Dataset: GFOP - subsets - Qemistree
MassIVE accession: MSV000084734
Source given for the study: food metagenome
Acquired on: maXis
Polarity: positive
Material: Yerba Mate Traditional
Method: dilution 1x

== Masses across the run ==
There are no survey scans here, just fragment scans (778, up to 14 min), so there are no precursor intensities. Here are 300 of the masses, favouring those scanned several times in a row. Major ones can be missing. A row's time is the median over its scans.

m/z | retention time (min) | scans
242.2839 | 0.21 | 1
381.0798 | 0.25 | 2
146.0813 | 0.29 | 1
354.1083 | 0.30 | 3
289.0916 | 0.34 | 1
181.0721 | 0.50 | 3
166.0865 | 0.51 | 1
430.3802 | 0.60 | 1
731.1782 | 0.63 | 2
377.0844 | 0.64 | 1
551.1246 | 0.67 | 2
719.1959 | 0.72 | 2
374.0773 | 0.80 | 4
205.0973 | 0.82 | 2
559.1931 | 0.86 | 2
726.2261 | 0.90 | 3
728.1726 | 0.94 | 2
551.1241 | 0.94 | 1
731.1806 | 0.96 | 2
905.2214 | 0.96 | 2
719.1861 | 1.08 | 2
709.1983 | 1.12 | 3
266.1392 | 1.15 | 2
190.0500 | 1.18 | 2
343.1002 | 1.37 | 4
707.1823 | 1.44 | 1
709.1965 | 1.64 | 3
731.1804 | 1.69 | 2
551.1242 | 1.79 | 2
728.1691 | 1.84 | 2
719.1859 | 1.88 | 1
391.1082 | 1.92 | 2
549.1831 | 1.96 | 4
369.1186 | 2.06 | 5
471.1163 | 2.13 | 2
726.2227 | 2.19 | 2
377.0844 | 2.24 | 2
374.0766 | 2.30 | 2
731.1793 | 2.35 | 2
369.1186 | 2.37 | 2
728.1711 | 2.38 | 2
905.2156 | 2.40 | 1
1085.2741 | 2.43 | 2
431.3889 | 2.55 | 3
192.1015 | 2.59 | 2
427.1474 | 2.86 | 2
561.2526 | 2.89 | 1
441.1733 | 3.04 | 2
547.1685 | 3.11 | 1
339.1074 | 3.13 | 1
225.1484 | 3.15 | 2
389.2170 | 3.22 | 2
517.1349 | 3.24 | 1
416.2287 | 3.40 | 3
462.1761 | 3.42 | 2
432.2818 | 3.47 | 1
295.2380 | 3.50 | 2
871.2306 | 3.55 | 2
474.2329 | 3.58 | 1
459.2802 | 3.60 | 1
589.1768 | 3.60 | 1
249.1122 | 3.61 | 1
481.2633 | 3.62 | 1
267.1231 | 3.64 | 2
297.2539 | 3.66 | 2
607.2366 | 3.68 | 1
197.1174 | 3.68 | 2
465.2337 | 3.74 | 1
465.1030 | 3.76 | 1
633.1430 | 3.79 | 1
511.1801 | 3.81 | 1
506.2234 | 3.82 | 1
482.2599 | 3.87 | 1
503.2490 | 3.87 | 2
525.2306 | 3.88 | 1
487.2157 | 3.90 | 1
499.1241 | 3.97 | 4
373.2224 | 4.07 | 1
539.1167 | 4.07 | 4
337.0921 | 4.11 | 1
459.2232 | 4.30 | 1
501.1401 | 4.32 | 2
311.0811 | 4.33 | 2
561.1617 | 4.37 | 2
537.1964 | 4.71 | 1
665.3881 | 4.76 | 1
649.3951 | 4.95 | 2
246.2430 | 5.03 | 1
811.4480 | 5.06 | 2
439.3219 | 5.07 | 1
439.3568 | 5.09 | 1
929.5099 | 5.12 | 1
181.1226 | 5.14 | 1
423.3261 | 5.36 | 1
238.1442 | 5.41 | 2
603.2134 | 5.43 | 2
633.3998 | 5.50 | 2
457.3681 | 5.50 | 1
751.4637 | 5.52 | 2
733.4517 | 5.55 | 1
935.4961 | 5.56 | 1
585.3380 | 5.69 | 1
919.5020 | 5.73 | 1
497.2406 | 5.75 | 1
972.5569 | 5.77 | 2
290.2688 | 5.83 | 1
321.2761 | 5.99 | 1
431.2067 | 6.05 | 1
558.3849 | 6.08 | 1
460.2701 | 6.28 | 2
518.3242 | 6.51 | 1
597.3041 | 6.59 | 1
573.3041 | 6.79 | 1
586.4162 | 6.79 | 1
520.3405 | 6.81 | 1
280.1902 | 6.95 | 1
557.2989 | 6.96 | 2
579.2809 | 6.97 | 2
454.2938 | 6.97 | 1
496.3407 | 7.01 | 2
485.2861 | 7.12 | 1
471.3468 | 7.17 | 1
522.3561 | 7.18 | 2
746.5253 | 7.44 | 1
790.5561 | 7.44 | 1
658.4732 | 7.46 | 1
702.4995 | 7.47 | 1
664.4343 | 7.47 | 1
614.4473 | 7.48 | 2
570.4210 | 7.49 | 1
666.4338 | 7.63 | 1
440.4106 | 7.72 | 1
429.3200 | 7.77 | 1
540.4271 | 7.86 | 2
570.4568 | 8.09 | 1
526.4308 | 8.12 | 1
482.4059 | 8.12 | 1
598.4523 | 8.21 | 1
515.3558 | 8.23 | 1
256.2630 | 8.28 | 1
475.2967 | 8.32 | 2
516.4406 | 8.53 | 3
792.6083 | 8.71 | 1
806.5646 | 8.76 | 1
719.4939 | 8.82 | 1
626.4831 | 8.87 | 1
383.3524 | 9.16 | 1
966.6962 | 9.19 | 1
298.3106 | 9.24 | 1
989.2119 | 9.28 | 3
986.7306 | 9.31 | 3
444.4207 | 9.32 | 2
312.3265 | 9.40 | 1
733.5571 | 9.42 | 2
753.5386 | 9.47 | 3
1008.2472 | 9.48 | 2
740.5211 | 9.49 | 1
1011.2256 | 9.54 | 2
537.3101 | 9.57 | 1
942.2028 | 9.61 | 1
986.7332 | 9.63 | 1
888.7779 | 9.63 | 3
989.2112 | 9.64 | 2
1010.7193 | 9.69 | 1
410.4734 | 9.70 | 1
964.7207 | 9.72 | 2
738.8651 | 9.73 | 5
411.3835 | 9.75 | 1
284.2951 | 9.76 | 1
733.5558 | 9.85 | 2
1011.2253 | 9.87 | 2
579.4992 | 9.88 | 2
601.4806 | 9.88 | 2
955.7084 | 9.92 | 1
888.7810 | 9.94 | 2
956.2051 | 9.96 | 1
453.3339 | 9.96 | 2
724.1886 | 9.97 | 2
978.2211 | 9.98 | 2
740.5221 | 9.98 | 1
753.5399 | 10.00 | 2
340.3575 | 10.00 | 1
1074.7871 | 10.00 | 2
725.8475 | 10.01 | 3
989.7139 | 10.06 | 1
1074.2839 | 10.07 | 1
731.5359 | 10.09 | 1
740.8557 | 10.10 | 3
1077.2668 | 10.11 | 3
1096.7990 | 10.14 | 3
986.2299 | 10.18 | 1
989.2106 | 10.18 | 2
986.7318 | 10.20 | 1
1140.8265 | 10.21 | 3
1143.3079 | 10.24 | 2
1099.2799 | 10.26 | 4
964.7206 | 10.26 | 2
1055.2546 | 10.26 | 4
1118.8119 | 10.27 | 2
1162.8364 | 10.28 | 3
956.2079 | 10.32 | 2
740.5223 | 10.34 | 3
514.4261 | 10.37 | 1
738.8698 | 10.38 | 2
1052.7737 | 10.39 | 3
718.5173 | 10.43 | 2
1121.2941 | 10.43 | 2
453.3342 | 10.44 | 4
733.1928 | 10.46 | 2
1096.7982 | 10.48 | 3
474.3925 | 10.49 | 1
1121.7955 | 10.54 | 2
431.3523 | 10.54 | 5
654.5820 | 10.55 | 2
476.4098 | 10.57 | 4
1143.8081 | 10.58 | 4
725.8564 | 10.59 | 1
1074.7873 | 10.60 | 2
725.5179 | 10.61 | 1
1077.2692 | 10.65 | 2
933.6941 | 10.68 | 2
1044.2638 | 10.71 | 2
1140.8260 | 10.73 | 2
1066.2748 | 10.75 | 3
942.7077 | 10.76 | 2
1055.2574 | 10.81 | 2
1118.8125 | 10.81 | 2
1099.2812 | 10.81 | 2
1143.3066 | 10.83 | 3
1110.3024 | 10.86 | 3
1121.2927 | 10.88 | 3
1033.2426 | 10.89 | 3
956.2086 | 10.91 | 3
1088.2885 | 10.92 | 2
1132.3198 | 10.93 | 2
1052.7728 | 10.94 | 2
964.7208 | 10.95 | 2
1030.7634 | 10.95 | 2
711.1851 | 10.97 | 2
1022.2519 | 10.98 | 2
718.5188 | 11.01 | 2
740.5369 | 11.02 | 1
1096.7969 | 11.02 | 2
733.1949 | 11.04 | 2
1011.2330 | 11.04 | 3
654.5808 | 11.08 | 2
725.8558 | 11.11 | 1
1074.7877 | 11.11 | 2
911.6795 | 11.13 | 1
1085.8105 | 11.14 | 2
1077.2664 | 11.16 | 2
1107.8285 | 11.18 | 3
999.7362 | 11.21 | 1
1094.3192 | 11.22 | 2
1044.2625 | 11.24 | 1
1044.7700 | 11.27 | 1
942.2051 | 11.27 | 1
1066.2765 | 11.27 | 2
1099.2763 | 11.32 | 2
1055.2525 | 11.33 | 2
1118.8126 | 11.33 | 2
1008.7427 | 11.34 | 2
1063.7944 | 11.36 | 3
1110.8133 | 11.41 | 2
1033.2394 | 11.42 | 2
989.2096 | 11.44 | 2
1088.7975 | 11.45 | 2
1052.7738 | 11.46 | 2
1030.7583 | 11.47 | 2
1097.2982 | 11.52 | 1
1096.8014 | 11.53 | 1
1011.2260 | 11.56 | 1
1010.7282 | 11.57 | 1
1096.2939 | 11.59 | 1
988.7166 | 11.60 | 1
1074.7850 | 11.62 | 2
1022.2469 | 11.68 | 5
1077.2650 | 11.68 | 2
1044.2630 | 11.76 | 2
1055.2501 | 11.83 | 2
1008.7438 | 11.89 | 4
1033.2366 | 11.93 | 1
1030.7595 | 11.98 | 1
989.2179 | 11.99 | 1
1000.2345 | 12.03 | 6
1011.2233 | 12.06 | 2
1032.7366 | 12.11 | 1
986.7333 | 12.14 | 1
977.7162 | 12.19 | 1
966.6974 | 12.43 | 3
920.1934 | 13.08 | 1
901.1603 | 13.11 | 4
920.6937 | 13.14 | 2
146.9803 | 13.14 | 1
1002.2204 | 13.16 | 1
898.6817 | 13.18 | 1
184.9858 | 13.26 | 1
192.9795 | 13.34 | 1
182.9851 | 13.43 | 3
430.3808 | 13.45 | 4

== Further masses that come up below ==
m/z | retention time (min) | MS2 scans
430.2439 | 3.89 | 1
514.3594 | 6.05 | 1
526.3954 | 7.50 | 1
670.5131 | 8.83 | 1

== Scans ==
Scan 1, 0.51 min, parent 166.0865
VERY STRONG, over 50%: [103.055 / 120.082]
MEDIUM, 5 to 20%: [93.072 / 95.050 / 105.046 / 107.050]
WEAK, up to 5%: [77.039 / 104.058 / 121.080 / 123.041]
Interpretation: [M+H]+ of C9H11NO2: Phenylalanine, NC(Cc1ccccc1)C(=O)O. Estimated probability 0.94.
Ranked candidates for C9H11NO2 [M+H]+:
Phenylalanine, NC(Cc1ccccc1)C(=O)O: 0.94
not listed: 0.06
Peak assignments:
m/z 95.050 C6H7O+
m/z 103.055 C8H7+
m/z 107.050 C7H7O+
m/z 120.082 C8H10N+ phenylalanine immonium

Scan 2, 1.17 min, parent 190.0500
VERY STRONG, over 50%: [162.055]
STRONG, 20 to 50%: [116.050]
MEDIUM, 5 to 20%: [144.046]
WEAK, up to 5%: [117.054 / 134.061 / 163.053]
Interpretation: Likely Kynurenic acid, O=C(O)c1cc(=O)c2ccccc2[nH]1 (C10H7NO3, [M+H]+). Estimated probability 0.80.
Ranked candidates for C10H7NO3 [M+H]+:
Kynurenic acid, O=C(O)c1cc(=O)c2ccccc2[nH]1: 0.80
8-hydroxy-2-quinolinecarboxylic acid, O=C(O)c1ccc2cccc(O)c2n1: 0.05
not listed: 0.15
Peak assignments:
m/z 116.050 C8H6N+
m/z 144.046 C9H6NO+
m/z 162.055 C9H8NO2+

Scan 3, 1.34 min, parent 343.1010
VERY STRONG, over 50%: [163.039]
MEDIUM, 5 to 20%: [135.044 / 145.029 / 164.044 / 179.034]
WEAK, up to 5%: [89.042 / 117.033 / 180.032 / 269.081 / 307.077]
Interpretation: [M+H]+ of C15H18O9; a weak lead is Caffeic acid hexoside, O=C(C=Cc1ccc(O)c(O)c1)OC1OC(CO)C(O)C(O)C1O or something close to it. Estimated probability 0.59.
Peak assignments:
m/z 135.044 C8H7O2+
m/z 145.029 C9H5O2+
m/z 163.039 C9H7O3+
m/z 179.034 C9H7O4+

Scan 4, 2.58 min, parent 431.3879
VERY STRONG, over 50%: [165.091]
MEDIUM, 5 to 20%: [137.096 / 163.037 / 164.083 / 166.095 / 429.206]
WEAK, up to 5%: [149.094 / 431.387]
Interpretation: alpha-Tocopherol, Cc1c(C)c2c(c(C)c1O)CCC(C)(CCCC(C)CCCC(C)CCCC(C)C)O2 or a close isomer (C29H50O2, [M+H]+). Estimated probability 0.92. Class: Prenol lipids.
Ranked candidates for C29H50O2 [M+H]+:
alpha-Tocopherol, Cc1c(C)c2c(c(C)c1O)CCC(C)(CCCC(C)CCCC(C)CCCC(C)C)O2: 0.13
not listed: 0.87
Peak assignments:
m/z 137.096 C9H13O+
m/z 165.091 C10H13O2+
m/z 431.387 precursor

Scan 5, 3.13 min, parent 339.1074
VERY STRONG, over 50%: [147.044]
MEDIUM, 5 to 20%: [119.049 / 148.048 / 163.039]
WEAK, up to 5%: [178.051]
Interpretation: [M+H]+ of C16H18O8; a weak lead is 4-P-Coumaroylquinic acid, O=C(C=Cc1ccc(O)cc1)OC1C(O)CC(O)(C(=O)O)CC1O or something close to it. Estimated probability 0.57.
Peak assignments:
m/z 119.049 C8H7O+
m/z 147.044 C9H7O2+
m/z 163.039 C9H7O3+

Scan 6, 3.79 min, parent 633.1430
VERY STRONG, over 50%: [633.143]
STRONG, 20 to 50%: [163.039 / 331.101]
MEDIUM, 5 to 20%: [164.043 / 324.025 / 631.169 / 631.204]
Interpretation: [M+Na]+ of C27H30O16; a weak lead is RUTIN, CC1OC(OCC2OC(Oc3c(-c4ccc(O)c(O)c4)oc4cc(O)cc(O)c4c3=O)C(O)C(O)C2O)C(O)C(O)C1O or something close to it. Estimated probability 0.55.
Peak assignments:
m/z 163.039 C9H7O3+
m/z 324.025 C15H9NaO7+•
m/z 331.101 C12H20NaO9+
m/z 633.143 precursor

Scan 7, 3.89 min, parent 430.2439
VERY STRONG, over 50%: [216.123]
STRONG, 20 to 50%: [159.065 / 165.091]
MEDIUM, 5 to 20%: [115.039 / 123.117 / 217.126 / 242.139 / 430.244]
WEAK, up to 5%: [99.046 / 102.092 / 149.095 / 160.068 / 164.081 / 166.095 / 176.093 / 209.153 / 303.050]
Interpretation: Likely COC(=O)CCC(=O)OCCN1C(C)(C)CC(OC(=O)CCC(=O)OC)CC1(C)C (C21H35NO8, [M+H]+). Estimated probability 0.77.
Ranked candidates for C21H35NO8 [M+H]+:
COC(=O)CCC(=O)OCCN1C(C)(C)CC(OC(=O)CCC(=O)OC)CC1(C)C: 0.77
not listed: 0.23
Peak assignments:
m/z 102.092 C5H12NO+
m/z 115.039 C5H7O3+ (*C(=O)CCC(=O)OC)
m/z 123.117 C9H15+
m/z 159.065 C7H11O4+ (*CCOC(=O)CCC(=O)OC)
m/z 165.091 C10H13O2+
m/z 176.093 C7H14NO4+
m/z 216.123 C10H18NO4+
m/z 242.139 C12H20NO4+
m/z 430.244 precursor

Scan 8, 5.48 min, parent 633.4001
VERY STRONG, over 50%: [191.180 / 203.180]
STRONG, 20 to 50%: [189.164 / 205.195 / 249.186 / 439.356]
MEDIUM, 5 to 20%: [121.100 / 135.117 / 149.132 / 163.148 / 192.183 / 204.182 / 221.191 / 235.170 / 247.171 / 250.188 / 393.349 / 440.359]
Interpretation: [M+H]+ of C36H56O9; probably Calenduloside E, CC1(C)CCC2(C(=O)O)CCC3(C)C(=CCC4C5(C)CCC(OC6OC(C(=O)O)C(O)C(O)C6O)C(C)(C)C5CCC43C)C2C1 or a near isomer. Estimated probability 0.79. Class: Prenol lipids.
Peak assignments:
m/z 135.117 C10H15+
m/z 149.132 C11H17+
m/z 163.148 C12H19+
m/z 189.164 C14H21+
m/z 191.180 C14H23+
m/z 203.180 C15H23+
m/z 205.195 C15H25+
m/z 235.170 C15H23O2+
m/z 249.186 C16H25O2+
m/z 439.356 C30H47O2+

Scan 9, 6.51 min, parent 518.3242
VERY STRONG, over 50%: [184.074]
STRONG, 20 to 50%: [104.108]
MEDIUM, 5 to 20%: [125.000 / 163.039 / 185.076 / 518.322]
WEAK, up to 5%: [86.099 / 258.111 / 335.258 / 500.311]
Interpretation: LPC 18:3, C26H48NO7P, [M+H]+; lysophosphatidylcholine by its class-specific fragments.
Peak assignments:
m/z 104.108 C5H14NO+
m/z 125.000 C2H6O4P+
m/z 163.039 C9H7O3+
m/z 184.074 C5H15NO4P+
m/z 518.322 precursor

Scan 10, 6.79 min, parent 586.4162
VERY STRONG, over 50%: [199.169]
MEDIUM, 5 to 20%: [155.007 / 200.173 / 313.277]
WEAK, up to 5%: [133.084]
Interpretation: Likely CCCCCCCCCC(=O)OCCOCCOCCOCCOCCOCCOCCOCCOCCO (C28H56O11, [M+NH4]+). Estimated probability 0.70.
Ranked candidates for C28H56O11 [M+NH4]+:
CCCCCCCCCC(=O)OCCOCCOCCOCCOCCOCCOCCOCCOCCO: 0.70
not listed: 0.30
Peak assignments:
m/z 199.169 C12H23O2+ (*CCOC(=O)CCCCCCCCC)

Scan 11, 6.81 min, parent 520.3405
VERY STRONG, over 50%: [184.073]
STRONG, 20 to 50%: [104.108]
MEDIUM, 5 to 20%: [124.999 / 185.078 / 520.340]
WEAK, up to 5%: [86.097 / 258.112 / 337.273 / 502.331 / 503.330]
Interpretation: LPC 18:2, C26H50NO7P, [M+H]+; lysophosphatidylcholine by its class-specific fragments.
Peak assignments:
m/z 86.097 C5H12N+
m/z 104.108 C5H14NO+
m/z 124.999 C2H6O4P+
m/z 184.073 C5H15NO4P+
m/z 520.340 precursor

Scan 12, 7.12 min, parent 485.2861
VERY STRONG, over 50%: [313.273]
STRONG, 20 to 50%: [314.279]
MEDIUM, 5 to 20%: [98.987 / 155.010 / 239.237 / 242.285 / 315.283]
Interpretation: Probably LPG 16:0, C22H45O9P, as [M+H]+.

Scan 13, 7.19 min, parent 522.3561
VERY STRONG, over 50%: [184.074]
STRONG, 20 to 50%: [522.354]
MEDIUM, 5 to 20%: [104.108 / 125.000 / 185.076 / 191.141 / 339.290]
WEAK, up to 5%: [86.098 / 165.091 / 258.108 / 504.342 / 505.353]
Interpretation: LPC 18:1, C26H52NO7P, [M+H]+; lysophosphatidylcholine by its class-specific fragments. Double-bond position and branching are not determined.
Peak assignments:
m/z 86.098 C5H12N+
m/z 104.108 C5H14NO+
m/z 125.000 C2H6O4P+
m/z 165.091 C10H13O2+
m/z 184.074 C5H15NO4P+
m/z 339.290 C21H39O3+
m/z 522.354 precursor

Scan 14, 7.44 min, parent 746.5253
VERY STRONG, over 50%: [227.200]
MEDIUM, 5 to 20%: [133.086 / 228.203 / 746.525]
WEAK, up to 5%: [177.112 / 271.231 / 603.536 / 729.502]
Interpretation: [M+NH4]+ of C36H72O14; probably CCCCCCCCCCCC(=O)OCCOCCOCCOCCOCCOCCOCCOCCOCCOCCOCCOCCO or a near isomer. Estimated probability 0.72.
Peak assignments:
m/z 133.086 C6H13O3+
m/z 177.112 C8H17O4+
m/z 227.200 C14H27O2+
m/z 746.525 precursor

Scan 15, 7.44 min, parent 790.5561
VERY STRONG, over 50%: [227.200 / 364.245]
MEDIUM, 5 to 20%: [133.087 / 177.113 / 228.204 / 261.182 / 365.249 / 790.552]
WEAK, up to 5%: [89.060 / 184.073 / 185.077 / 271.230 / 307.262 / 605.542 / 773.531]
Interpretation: [M+NH4]+ of C38H76O15; a weak lead is CCCCCCCCCCCC(=O)OCCOCCOCCOCCOCCOCCOCCOCCOCCOCCOCCOCCOCCO or something close to it. Estimated probability 0.70.
Peak assignments:
m/z 89.060 C4H9O2+
m/z 133.087 C6H13O3+
m/z 177.113 C8H17O4+
m/z 227.200 C14H27O2+
m/z 790.552 precursor

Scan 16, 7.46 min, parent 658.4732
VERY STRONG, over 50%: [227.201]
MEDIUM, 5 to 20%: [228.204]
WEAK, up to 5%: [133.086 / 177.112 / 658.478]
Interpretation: [M+NH4]+ of C32H64O12; probably CCCCCCCCCCCC(=O)OCCOCCOCCOCCOCCOCCOCCOCCOCCOCCO or a near isomer. Estimated probability 0.75. Class: Fatty Acyls.
Peak assignments:
m/z 133.086 C6H13O3+
m/z 227.201 C14H27O2+
m/z 658.478 precursor

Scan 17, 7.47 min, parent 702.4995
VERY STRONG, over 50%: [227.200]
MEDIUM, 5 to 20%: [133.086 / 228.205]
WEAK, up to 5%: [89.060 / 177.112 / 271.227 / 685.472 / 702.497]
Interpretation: [M+NH4]+ of C34H68O13; probably CCCCCCCCCCCC(=O)OCCOCCOCCOCCOCCOCCOCCOCCOCCOCCOCCO or a near isomer. Estimated probability 0.76.
Peak assignments:
m/z 133.086 C6H13O3+
m/z 227.200 C14H27O2+
m/z 702.497 precursor

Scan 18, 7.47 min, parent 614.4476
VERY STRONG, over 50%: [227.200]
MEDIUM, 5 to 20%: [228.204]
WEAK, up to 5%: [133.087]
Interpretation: [M+NH4]+ of C30H60O11; probably CCCCCCCCCCCC(=O)OCCOCCOCCOCCOCCOCCOCCOCCOCCO or a near isomer. Estimated probability 0.72.
Peak assignments:
m/z 227.200 C14H27O2+

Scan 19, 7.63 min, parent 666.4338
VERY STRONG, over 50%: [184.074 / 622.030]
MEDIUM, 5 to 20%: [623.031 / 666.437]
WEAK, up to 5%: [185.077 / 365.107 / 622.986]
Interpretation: Tentatively the lipid PC 25:1;O2 (C33H64NO10P, [M+H]+). Estimated probability 0.82.
Peak assignments:
m/z 184.074 C5H15NO4P+
m/z 666.437 precursor

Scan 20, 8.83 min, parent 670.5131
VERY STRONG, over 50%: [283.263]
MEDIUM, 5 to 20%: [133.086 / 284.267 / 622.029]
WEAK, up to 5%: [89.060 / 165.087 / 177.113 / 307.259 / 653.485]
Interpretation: [M+NH4]+ of C34H68O11; probably CCCCCCCCCCCCCCCC(=O)OCCOCCOCCOCCOCCOCCOCCOCCOCCO or a near isomer. Estimated probability 0.71. Class: Fatty Acyls.
Peak assignments:
m/z 133.086 C6H13O3+
m/z 283.263 C18H35O2+

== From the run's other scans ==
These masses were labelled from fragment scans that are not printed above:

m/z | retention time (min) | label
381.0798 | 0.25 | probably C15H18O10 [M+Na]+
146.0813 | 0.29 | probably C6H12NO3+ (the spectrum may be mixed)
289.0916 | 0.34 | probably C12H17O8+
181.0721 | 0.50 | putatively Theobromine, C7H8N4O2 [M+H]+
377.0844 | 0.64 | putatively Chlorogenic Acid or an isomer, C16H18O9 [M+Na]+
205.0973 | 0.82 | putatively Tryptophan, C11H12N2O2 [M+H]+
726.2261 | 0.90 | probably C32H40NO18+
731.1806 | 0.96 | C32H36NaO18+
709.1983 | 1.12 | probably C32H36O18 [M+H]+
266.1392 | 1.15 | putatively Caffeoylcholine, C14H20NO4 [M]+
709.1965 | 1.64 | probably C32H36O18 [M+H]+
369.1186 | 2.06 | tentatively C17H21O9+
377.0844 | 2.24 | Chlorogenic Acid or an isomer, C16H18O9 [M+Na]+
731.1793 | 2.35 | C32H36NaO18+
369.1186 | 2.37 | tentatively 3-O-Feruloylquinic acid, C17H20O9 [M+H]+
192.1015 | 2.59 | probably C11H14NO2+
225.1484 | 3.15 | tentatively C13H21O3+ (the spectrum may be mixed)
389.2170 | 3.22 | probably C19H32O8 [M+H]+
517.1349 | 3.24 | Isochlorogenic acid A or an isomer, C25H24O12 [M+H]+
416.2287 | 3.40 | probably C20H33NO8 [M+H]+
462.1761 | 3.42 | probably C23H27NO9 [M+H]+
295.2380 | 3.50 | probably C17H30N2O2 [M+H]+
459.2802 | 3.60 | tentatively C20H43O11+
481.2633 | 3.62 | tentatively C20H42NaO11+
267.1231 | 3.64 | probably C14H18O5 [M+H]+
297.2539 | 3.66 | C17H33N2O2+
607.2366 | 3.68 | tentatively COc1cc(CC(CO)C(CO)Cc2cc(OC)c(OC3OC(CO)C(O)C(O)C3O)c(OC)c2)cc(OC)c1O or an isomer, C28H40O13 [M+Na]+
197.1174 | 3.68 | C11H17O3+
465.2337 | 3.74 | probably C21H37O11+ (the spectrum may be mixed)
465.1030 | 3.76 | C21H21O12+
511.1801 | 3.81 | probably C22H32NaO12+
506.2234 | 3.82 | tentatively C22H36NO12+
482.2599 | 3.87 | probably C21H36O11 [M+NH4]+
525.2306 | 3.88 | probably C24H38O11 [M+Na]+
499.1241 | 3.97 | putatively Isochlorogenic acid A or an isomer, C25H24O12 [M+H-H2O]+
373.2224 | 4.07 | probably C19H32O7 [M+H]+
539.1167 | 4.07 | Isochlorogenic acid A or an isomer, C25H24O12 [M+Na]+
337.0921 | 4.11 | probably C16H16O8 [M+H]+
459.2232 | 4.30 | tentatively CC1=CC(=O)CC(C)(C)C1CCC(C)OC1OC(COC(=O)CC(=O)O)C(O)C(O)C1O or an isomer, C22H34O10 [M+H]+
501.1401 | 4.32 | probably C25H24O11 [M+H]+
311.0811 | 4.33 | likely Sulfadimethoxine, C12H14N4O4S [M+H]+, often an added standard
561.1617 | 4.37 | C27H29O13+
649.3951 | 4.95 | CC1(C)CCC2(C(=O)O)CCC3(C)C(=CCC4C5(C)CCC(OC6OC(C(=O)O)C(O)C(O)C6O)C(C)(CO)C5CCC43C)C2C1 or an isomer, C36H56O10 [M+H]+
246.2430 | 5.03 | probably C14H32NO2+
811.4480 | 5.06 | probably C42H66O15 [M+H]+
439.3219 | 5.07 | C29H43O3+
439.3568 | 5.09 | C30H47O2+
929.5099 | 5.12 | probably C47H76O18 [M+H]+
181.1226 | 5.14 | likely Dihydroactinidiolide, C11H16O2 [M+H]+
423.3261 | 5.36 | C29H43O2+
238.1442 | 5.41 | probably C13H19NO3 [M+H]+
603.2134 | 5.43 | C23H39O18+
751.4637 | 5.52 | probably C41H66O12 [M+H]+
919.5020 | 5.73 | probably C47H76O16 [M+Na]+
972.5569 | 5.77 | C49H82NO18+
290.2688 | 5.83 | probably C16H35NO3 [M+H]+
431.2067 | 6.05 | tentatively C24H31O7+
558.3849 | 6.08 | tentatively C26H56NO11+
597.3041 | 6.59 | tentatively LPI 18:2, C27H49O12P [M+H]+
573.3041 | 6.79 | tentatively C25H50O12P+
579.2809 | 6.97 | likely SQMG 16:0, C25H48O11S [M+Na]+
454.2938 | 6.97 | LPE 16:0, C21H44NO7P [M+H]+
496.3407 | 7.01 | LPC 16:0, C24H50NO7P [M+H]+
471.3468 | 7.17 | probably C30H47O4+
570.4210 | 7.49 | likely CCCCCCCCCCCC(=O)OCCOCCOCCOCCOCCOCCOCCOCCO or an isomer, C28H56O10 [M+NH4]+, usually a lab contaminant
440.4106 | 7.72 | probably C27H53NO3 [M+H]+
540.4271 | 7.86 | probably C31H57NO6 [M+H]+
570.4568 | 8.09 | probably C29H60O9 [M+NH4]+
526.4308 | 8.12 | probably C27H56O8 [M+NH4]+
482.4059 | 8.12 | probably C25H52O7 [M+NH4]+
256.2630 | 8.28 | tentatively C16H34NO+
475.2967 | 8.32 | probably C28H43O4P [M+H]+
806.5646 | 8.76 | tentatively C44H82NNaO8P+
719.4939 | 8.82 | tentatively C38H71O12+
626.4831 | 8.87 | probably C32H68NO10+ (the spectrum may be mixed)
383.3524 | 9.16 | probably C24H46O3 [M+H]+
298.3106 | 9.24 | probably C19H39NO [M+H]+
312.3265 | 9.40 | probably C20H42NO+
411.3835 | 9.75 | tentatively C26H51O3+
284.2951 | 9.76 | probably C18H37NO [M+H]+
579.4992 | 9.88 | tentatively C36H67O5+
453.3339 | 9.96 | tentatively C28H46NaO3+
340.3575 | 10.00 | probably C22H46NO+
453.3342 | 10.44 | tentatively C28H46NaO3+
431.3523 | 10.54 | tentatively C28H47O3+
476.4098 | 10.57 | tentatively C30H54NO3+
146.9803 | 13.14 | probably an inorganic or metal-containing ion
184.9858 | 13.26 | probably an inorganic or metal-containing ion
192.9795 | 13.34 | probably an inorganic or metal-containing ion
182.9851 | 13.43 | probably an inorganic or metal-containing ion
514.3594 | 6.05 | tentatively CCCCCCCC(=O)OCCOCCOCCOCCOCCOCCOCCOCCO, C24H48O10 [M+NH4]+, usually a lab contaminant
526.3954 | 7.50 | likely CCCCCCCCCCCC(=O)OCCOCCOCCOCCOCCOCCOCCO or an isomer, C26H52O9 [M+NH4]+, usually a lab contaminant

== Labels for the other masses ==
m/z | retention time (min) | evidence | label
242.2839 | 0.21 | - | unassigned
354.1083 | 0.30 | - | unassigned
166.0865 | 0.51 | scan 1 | Phenylalanine, C9H11NO2 [M+H]+
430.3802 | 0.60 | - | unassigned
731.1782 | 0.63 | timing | probably [2M+Na]+ of the molecule that gives 377.0844 (putatively Chlorogenic Acid or an isomer)
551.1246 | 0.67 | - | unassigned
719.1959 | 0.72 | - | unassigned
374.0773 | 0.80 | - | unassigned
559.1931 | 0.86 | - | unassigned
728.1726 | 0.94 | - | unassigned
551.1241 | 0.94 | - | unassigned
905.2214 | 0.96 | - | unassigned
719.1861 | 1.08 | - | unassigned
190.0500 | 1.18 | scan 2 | likely Kynurenic acid, C10H7NO3 [M+H]+
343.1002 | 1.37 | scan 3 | tentatively Caffeic acid hexoside or an isomer, C15H18O9 [M+H]+
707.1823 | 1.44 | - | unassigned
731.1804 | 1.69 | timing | probably [M+Na]+ of the molecule that gives 709.1965 (C32H36O18)
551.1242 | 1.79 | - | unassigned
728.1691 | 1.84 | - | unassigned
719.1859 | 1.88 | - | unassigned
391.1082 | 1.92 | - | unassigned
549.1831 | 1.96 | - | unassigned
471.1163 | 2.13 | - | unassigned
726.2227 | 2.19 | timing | probably [2M+NH4]+ of the molecule that gives 377.0844 (Chlorogenic Acid or an isomer)
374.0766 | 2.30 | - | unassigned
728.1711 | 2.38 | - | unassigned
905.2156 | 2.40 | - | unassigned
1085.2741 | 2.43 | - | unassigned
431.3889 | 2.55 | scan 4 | alpha-Tocopherol or an isomer, C29H50O2 [M+H]+
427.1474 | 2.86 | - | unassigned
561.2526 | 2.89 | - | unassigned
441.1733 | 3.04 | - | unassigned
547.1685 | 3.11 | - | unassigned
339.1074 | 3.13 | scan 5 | tentatively 4-P-Coumaroylquinic acid or an isomer, C16H18O8 [M+H]+
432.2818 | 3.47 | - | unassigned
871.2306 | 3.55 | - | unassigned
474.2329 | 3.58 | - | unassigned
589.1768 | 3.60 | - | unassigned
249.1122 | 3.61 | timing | probably [M+H-H2O]+ of the molecule that gives 267.1231 (C14H18O5)
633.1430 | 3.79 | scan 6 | tentatively RUTIN or an isomer, C27H30O16 [M+Na]+
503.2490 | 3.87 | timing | probably [M+H]+ of the molecule that gives 525.2306 (C24H38O11)
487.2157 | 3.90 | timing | probably [M+Na]+ of the molecule that gives 482.2599 (C21H36O11)
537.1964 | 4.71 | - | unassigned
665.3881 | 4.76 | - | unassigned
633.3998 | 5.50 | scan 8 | likely Calenduloside E or an isomer, C36H56O9 [M+H]+
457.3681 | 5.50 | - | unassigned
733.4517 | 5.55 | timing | probably [M+H-H2O]+ of the molecule that gives 751.4637 (C41H66O12)
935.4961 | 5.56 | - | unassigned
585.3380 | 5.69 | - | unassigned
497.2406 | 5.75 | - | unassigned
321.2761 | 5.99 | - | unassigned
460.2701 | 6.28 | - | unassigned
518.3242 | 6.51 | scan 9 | LPC 18:3, C26H48NO7P [M+H]+
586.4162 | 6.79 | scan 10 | likely CCCCCCCCCC(=O)OCCOCCOCCOCCOCCOCCOCCOCCOCCO, C28H56O11 [M+NH4]+, usually a lab contaminant
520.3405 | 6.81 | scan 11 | LPC 18:2, C26H50NO7P [M+H]+
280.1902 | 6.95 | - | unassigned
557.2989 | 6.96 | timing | probably [M+H]+ of the molecule that gives 579.2809 (likely SQMG 16:0)
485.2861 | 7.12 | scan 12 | likely LPG 16:0, C22H45O9P [M+H]+
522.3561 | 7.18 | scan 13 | LPC 18:1, C26H52NO7P [M+H]+
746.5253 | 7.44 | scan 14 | likely CCCCCCCCCCCC(=O)OCCOCCOCCOCCOCCOCCOCCOCCOCCOCCOCCOCCO or an isomer, C36H72O14 [M+NH4]+, usually a lab contaminant
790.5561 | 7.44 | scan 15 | tentatively CCCCCCCCCCCC(=O)OCCOCCOCCOCCOCCOCCOCCOCCOCCOCCOCCOCCOCCO or an isomer, C38H76O15 [M+NH4]+, usually a lab contaminant
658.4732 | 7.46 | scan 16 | likely CCCCCCCCCCCC(=O)OCCOCCOCCOCCOCCOCCOCCOCCOCCOCCO or an isomer, C32H64O12 [M+NH4]+, usually a lab contaminant
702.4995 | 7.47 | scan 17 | likely CCCCCCCCCCCC(=O)OCCOCCOCCOCCOCCOCCOCCOCCOCCOCCOCCO or an isomer, C34H68O13 [M+NH4]+, usually a lab contaminant
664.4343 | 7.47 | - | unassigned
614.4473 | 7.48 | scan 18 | likely CCCCCCCCCCCC(=O)OCCOCCOCCOCCOCCOCCOCCOCCOCCO or an isomer, C30H60O11 [M+NH4]+, usually a lab contaminant
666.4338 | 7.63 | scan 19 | tentatively PC 25:1;O2, C33H64NO10P [M+H]+
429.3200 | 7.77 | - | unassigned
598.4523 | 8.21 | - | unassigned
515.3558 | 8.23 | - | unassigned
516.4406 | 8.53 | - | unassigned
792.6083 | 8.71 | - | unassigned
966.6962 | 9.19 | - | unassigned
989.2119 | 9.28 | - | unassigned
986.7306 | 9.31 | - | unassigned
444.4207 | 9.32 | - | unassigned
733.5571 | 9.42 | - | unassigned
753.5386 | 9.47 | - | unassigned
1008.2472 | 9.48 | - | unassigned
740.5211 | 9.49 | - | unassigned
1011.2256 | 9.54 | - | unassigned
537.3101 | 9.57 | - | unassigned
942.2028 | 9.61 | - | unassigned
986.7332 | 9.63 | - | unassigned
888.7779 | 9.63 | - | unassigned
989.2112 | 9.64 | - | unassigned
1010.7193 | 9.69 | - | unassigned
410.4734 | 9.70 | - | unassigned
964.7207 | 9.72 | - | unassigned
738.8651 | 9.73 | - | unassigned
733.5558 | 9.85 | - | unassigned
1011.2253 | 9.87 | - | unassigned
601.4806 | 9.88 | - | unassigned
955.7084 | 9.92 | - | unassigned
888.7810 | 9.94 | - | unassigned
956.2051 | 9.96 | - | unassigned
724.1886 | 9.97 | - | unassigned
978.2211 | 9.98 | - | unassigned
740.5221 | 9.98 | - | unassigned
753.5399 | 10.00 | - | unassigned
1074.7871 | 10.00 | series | likely a PEG-type polymer or detergent, in a series 44.026 Da apart in neutral mass
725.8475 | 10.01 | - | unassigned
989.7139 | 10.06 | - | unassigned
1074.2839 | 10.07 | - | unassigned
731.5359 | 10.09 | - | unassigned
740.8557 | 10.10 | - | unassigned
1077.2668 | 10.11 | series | likely a PEG-type polymer or detergent, in a series 44.026 Da apart in neutral mass
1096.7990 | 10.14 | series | likely a PEG-type polymer or detergent, in a series 44.026 Da apart in neutral mass
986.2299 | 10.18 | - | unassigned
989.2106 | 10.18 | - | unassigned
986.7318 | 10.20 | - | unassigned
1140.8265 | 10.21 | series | likely a PEG-type polymer or detergent, in a series 44.026 Da apart in neutral mass
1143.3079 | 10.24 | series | likely a PEG-type polymer or detergent, in a series 44.026 Da apart in neutral mass
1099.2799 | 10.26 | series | likely a PEG-type polymer or detergent, in a series 44.026 Da apart in neutral mass
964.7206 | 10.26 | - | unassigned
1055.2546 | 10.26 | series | likely a PEG-type polymer or detergent, in a series 44.026 Da apart in neutral mass
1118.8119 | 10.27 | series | likely a PEG-type polymer or detergent, in a series 44.026 Da apart in neutral mass
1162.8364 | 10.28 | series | likely a PEG-type polymer or detergent, in a series 44.026 Da apart in neutral mass
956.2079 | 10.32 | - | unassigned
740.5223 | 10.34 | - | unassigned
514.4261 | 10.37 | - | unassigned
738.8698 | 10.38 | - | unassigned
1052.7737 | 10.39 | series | likely a PEG-type polymer or detergent, in a series 44.026 Da apart in neutral mass
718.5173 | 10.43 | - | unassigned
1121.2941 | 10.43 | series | likely a PEG-type polymer or detergent, in a series 44.026 Da apart in neutral mass
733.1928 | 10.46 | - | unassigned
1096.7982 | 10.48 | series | likely a PEG-type polymer or detergent, in a series 44.026 Da apart in neutral mass
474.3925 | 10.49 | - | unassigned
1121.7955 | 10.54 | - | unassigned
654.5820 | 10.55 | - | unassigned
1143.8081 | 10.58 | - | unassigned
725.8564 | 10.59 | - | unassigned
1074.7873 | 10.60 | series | likely a PEG-type polymer or detergent, in a series 44.026 Da apart in neutral mass
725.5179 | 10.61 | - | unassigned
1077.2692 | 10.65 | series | likely a PEG-type polymer or detergent, in a series 44.026 Da apart in neutral mass
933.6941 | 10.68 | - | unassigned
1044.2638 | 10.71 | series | likely a PEG-type polymer or detergent, in a series 44.026 Da apart in neutral mass
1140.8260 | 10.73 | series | likely a PEG-type polymer or detergent, in a series 44.026 Da apart in neutral mass
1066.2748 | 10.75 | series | likely a PEG-type polymer or detergent, in a series 44.026 Da apart in neutral mass
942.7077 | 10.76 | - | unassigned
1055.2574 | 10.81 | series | likely a PEG-type polymer or detergent, in a series 44.026 Da apart in neutral mass
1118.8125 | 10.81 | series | likely a PEG-type polymer or detergent, in a series 44.026 Da apart in neutral mass
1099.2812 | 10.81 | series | likely a PEG-type polymer or detergent, in a series 44.026 Da apart in neutral mass
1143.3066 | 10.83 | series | likely a PEG-type polymer or detergent, in a series 44.026 Da apart in neutral mass
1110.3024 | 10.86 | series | likely a PEG-type polymer or detergent, in a series 44.026 Da apart in neutral mass
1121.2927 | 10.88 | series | likely a PEG-type polymer or detergent, in a series 44.026 Da apart in neutral mass
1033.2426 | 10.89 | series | likely a PEG-type polymer or detergent, in a series 44.026 Da apart in neutral mass
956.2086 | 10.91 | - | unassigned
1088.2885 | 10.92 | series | likely a PEG-type polymer or detergent, in a series 44.026 Da apart in neutral mass
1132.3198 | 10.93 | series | likely a PEG-type polymer or detergent, in a series 44.026 Da apart in neutral mass
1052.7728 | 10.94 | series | likely a PEG-type polymer or detergent, in a series 44.026 Da apart in neutral mass
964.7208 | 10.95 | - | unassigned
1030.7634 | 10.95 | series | likely a PEG-type polymer or detergent, in a series 44.026 Da apart in neutral mass
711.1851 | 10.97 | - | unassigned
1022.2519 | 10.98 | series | likely a PEG-type polymer or detergent, in a series 44.026 Da apart in neutral mass
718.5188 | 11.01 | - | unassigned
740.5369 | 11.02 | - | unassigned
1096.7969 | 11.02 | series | likely a PEG-type polymer or detergent, in a series 44.026 Da apart in neutral mass
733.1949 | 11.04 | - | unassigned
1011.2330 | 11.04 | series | likely a PEG-type polymer or detergent, in a series 44.026 Da apart in neutral mass
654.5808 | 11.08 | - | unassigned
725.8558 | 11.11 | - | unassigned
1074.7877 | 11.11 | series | likely a PEG-type polymer or detergent, in a series 44.026 Da apart in neutral mass
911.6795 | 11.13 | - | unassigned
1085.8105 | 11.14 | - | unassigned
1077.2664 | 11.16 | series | likely a PEG-type polymer or detergent, in a series 44.026 Da apart in neutral mass
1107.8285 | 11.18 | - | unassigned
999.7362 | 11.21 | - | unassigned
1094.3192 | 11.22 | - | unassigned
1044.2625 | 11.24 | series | likely a PEG-type polymer or detergent, in a series 44.026 Da apart in neutral mass
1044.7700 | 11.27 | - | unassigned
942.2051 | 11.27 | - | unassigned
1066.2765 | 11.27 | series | likely a PEG-type polymer or detergent, in a series 44.026 Da apart in neutral mass
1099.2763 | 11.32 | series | likely a PEG-type polymer or detergent, in a series 44.026 Da apart in neutral mass
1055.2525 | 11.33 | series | likely a PEG-type polymer or detergent, in a series 44.026 Da apart in neutral mass
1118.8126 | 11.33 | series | likely a PEG-type polymer or detergent, in a series 44.026 Da apart in neutral mass
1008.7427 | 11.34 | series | likely a PEG-type polymer or detergent, in a series 44.026 Da apart in neutral mass
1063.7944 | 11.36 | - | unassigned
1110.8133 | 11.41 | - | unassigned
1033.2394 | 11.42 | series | likely a PEG-type polymer or detergent, in a series 44.026 Da apart in neutral mass
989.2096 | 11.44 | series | likely a PEG-type polymer or detergent, in a series 44.026 Da apart in neutral mass
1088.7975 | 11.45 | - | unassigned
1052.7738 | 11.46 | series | likely a PEG-type polymer or detergent, in a series 44.026 Da apart in neutral mass
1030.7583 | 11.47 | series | likely a PEG-type polymer or detergent, in a series 44.026 Da apart in neutral mass
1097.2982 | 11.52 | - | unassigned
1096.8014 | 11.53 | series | likely a PEG-type polymer or detergent, in a series 44.026 Da apart in neutral mass
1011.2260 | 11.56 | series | likely a PEG-type polymer or detergent, in a series 44.026 Da apart in neutral mass
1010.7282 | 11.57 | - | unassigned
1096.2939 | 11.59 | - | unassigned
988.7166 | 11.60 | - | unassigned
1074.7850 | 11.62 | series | likely a PEG-type polymer or detergent, in a series 44.026 Da apart in neutral mass
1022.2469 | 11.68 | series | likely a PEG-type polymer or detergent, in a series 44.026 Da apart in neutral mass
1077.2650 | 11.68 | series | likely a PEG-type polymer or detergent, in a series 44.026 Da apart in neutral mass
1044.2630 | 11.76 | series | likely a PEG-type polymer or detergent, in a series 44.026 Da apart in neutral mass
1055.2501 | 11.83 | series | likely a PEG-type polymer or detergent, in a series 44.026 Da apart in neutral mass
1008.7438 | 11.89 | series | likely a PEG-type polymer or detergent, in a series 44.026 Da apart in neutral mass
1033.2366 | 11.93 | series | likely a PEG-type polymer or detergent, in a series 44.026 Da apart in neutral mass
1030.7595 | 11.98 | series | likely a PEG-type polymer or detergent, in a series 44.026 Da apart in neutral mass
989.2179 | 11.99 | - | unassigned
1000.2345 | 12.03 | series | likely a PEG-type polymer or detergent, in a series 44.026 Da apart in neutral mass
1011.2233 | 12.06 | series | likely a PEG-type polymer or detergent, in a series 44.026 Da apart in neutral mass
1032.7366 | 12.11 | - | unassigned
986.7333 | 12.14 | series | likely a PEG-type polymer or detergent, in a series 44.026 Da apart in neutral mass
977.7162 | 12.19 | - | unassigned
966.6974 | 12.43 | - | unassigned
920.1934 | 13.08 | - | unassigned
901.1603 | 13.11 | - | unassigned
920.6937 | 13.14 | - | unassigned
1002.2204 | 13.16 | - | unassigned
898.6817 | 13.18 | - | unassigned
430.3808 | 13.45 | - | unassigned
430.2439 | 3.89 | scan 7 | likely COC(=O)CCC(=O)OCCN1C(C)(C)CC(OC(=O)CCC(=O)OC)CC1(C)C, C21H35NO8 [M+H]+, usually a lab contaminant
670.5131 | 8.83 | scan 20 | likely CCCCCCCCCCCCCCCC(=O)OCCOCCOCCOCCOCCOCCOCCOCCOCCO or an isomer, C34H68O11 [M+NH4]+, usually a lab contaminant

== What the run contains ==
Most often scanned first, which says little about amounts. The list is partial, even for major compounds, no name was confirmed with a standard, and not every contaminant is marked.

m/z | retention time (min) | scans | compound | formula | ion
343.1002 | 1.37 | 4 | tentatively Caffeic acid hexoside or an isomer | C15H18O9 | [M+H]+
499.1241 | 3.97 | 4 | putatively Isochlorogenic acid A or an isomer | C25H24O12 | [M+H-H2O]+
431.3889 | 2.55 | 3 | alpha-Tocopherol or an isomer | C29H50O2 | [M+H]+
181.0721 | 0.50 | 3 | putatively Theobromine | C7H8N4O2 | [M+H]+
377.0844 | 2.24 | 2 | Chlorogenic Acid or an isomer | C16H18O9 | [M+Na]+
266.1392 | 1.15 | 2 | putatively Caffeoylcholine | C14H20NO4 | [M]+
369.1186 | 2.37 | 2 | tentatively 3-O-Feruloylquinic acid | C17H20O9 | [M+H]+
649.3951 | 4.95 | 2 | CC1(C)CCC2(C(=O)O)CCC3(C)C(=CCC4C5(C)CCC(OC6OC(C(=O)O)C(O)C(O)C6O)C(C)(CO)C5CCC43C)C2C1 or an isomer | C36H56O10 | [M+H]+
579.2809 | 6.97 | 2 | likely SQMG 16:0 | C25H48O11S | [M+Na]+
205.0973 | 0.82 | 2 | putatively Tryptophan | C11H12N2O2 | [M+H]+
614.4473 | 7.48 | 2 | likely CCCCCCCCCCCC(=O)OCCOCCOCCOCCOCCOCCOCCOCCOCCO or an isomer, usually a lab contaminant | C30H60O11 | [M+NH4]+
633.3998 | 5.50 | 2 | likely Calenduloside E or an isomer | C36H56O9 | [M+H]+
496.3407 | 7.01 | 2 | LPC 16:0 | C24H50NO7P | [M+H]+
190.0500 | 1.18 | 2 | likely Kynurenic acid | C10H7NO3 | [M+H]+
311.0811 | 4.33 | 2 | likely Sulfadimethoxine, often an added standard | C12H14N4O4S | [M+H]+
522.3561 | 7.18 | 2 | LPC 18:1 | C26H52NO7P | [M+H]+
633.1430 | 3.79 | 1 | tentatively RUTIN or an isomer | C27H30O16 | [M+Na]+
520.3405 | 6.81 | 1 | LPC 18:2 | C26H50NO7P | [M+H]+
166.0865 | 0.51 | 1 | Phenylalanine | C9H11NO2 | [M+H]+
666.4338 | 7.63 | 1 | tentatively PC 25:1;O2 | C33H64NO10P | [M+H]+
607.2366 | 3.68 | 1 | tentatively COc1cc(CC(CO)C(CO)Cc2cc(OC)c(OC3OC(CO)C(O)C(O)C3O)c(OC)c2)cc(OC)c1O or an isomer | C28H40O13 | [M+Na]+
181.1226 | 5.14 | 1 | likely Dihydroactinidiolide | C11H16O2 | [M+H]+
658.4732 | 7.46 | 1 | likely CCCCCCCCCCCC(=O)OCCOCCOCCOCCOCCOCCOCCOCCOCCOCCO or an isomer, usually a lab contaminant | C32H64O12 | [M+NH4]+
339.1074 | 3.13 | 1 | tentatively 4-P-Coumaroylquinic acid or an isomer | C16H18O8 | [M+H]+
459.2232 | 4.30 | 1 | tentatively CC1=CC(=O)CC(C)(C)C1CCC(C)OC1OC(COC(=O)CC(=O)O)C(O)C(O)C1O or an isomer | C22H34O10 | [M+H]+
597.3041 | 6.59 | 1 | tentatively LPI 18:2 | C27H49O12P | [M+H]+
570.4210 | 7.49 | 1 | likely CCCCCCCCCCCC(=O)OCCOCCOCCOCCOCCOCCOCCOCCO or an isomer, usually a lab contaminant | C28H56O10 | [M+NH4]+
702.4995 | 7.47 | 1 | likely CCCCCCCCCCCC(=O)OCCOCCOCCOCCOCCOCCOCCOCCOCCOCCOCCO or an isomer, usually a lab contaminant | C34H68O13 | [M+NH4]+
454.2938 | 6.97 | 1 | LPE 16:0 | C21H44NO7P | [M+H]+
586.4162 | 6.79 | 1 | likely CCCCCCCCCC(=O)OCCOCCOCCOCCOCCOCCOCCOCCOCCO, usually a lab contaminant | C28H56O11 | [M+NH4]+
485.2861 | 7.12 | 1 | likely LPG 16:0 | C22H45O9P | [M+H]+
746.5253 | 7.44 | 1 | likely CCCCCCCCCCCC(=O)OCCOCCOCCOCCOCCOCCOCCOCCOCCOCCOCCOCCO or an isomer, usually a lab contaminant | C36H72O14 | [M+NH4]+
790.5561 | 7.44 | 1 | tentatively CCCCCCCCCCCC(=O)OCCOCCOCCOCCOCCOCCOCCOCCOCCOCCOCCOCCOCCO or an isomer, usually a lab contaminant | C38H76O15 | [M+NH4]+
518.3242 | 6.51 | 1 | LPC 18:3 | C26H48NO7P | [M+H]+
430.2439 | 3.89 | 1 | likely COC(=O)CCC(=O)OCCN1C(C)(C)CC(OC(=O)CCC(=O)OC)CC1(C)C, usually a lab contaminant | C21H35NO8 | [M+H]+
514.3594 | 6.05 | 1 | tentatively CCCCCCCC(=O)OCCOCCOCCOCCOCCOCCOCCOCCO, usually a lab contaminant | C24H48O10 | [M+NH4]+
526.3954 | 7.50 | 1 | likely CCCCCCCCCCCC(=O)OCCOCCOCCOCCOCCOCCOCCO or an isomer, usually a lab contaminant | C26H52O9 | [M+NH4]+
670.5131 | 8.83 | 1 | likely CCCCCCCCCCCCCCCC(=O)OCCOCCOCCOCCOCCOCCOCCOCCOCCO or an isomer, usually a lab contaminant | C34H68O11 | [M+NH4]+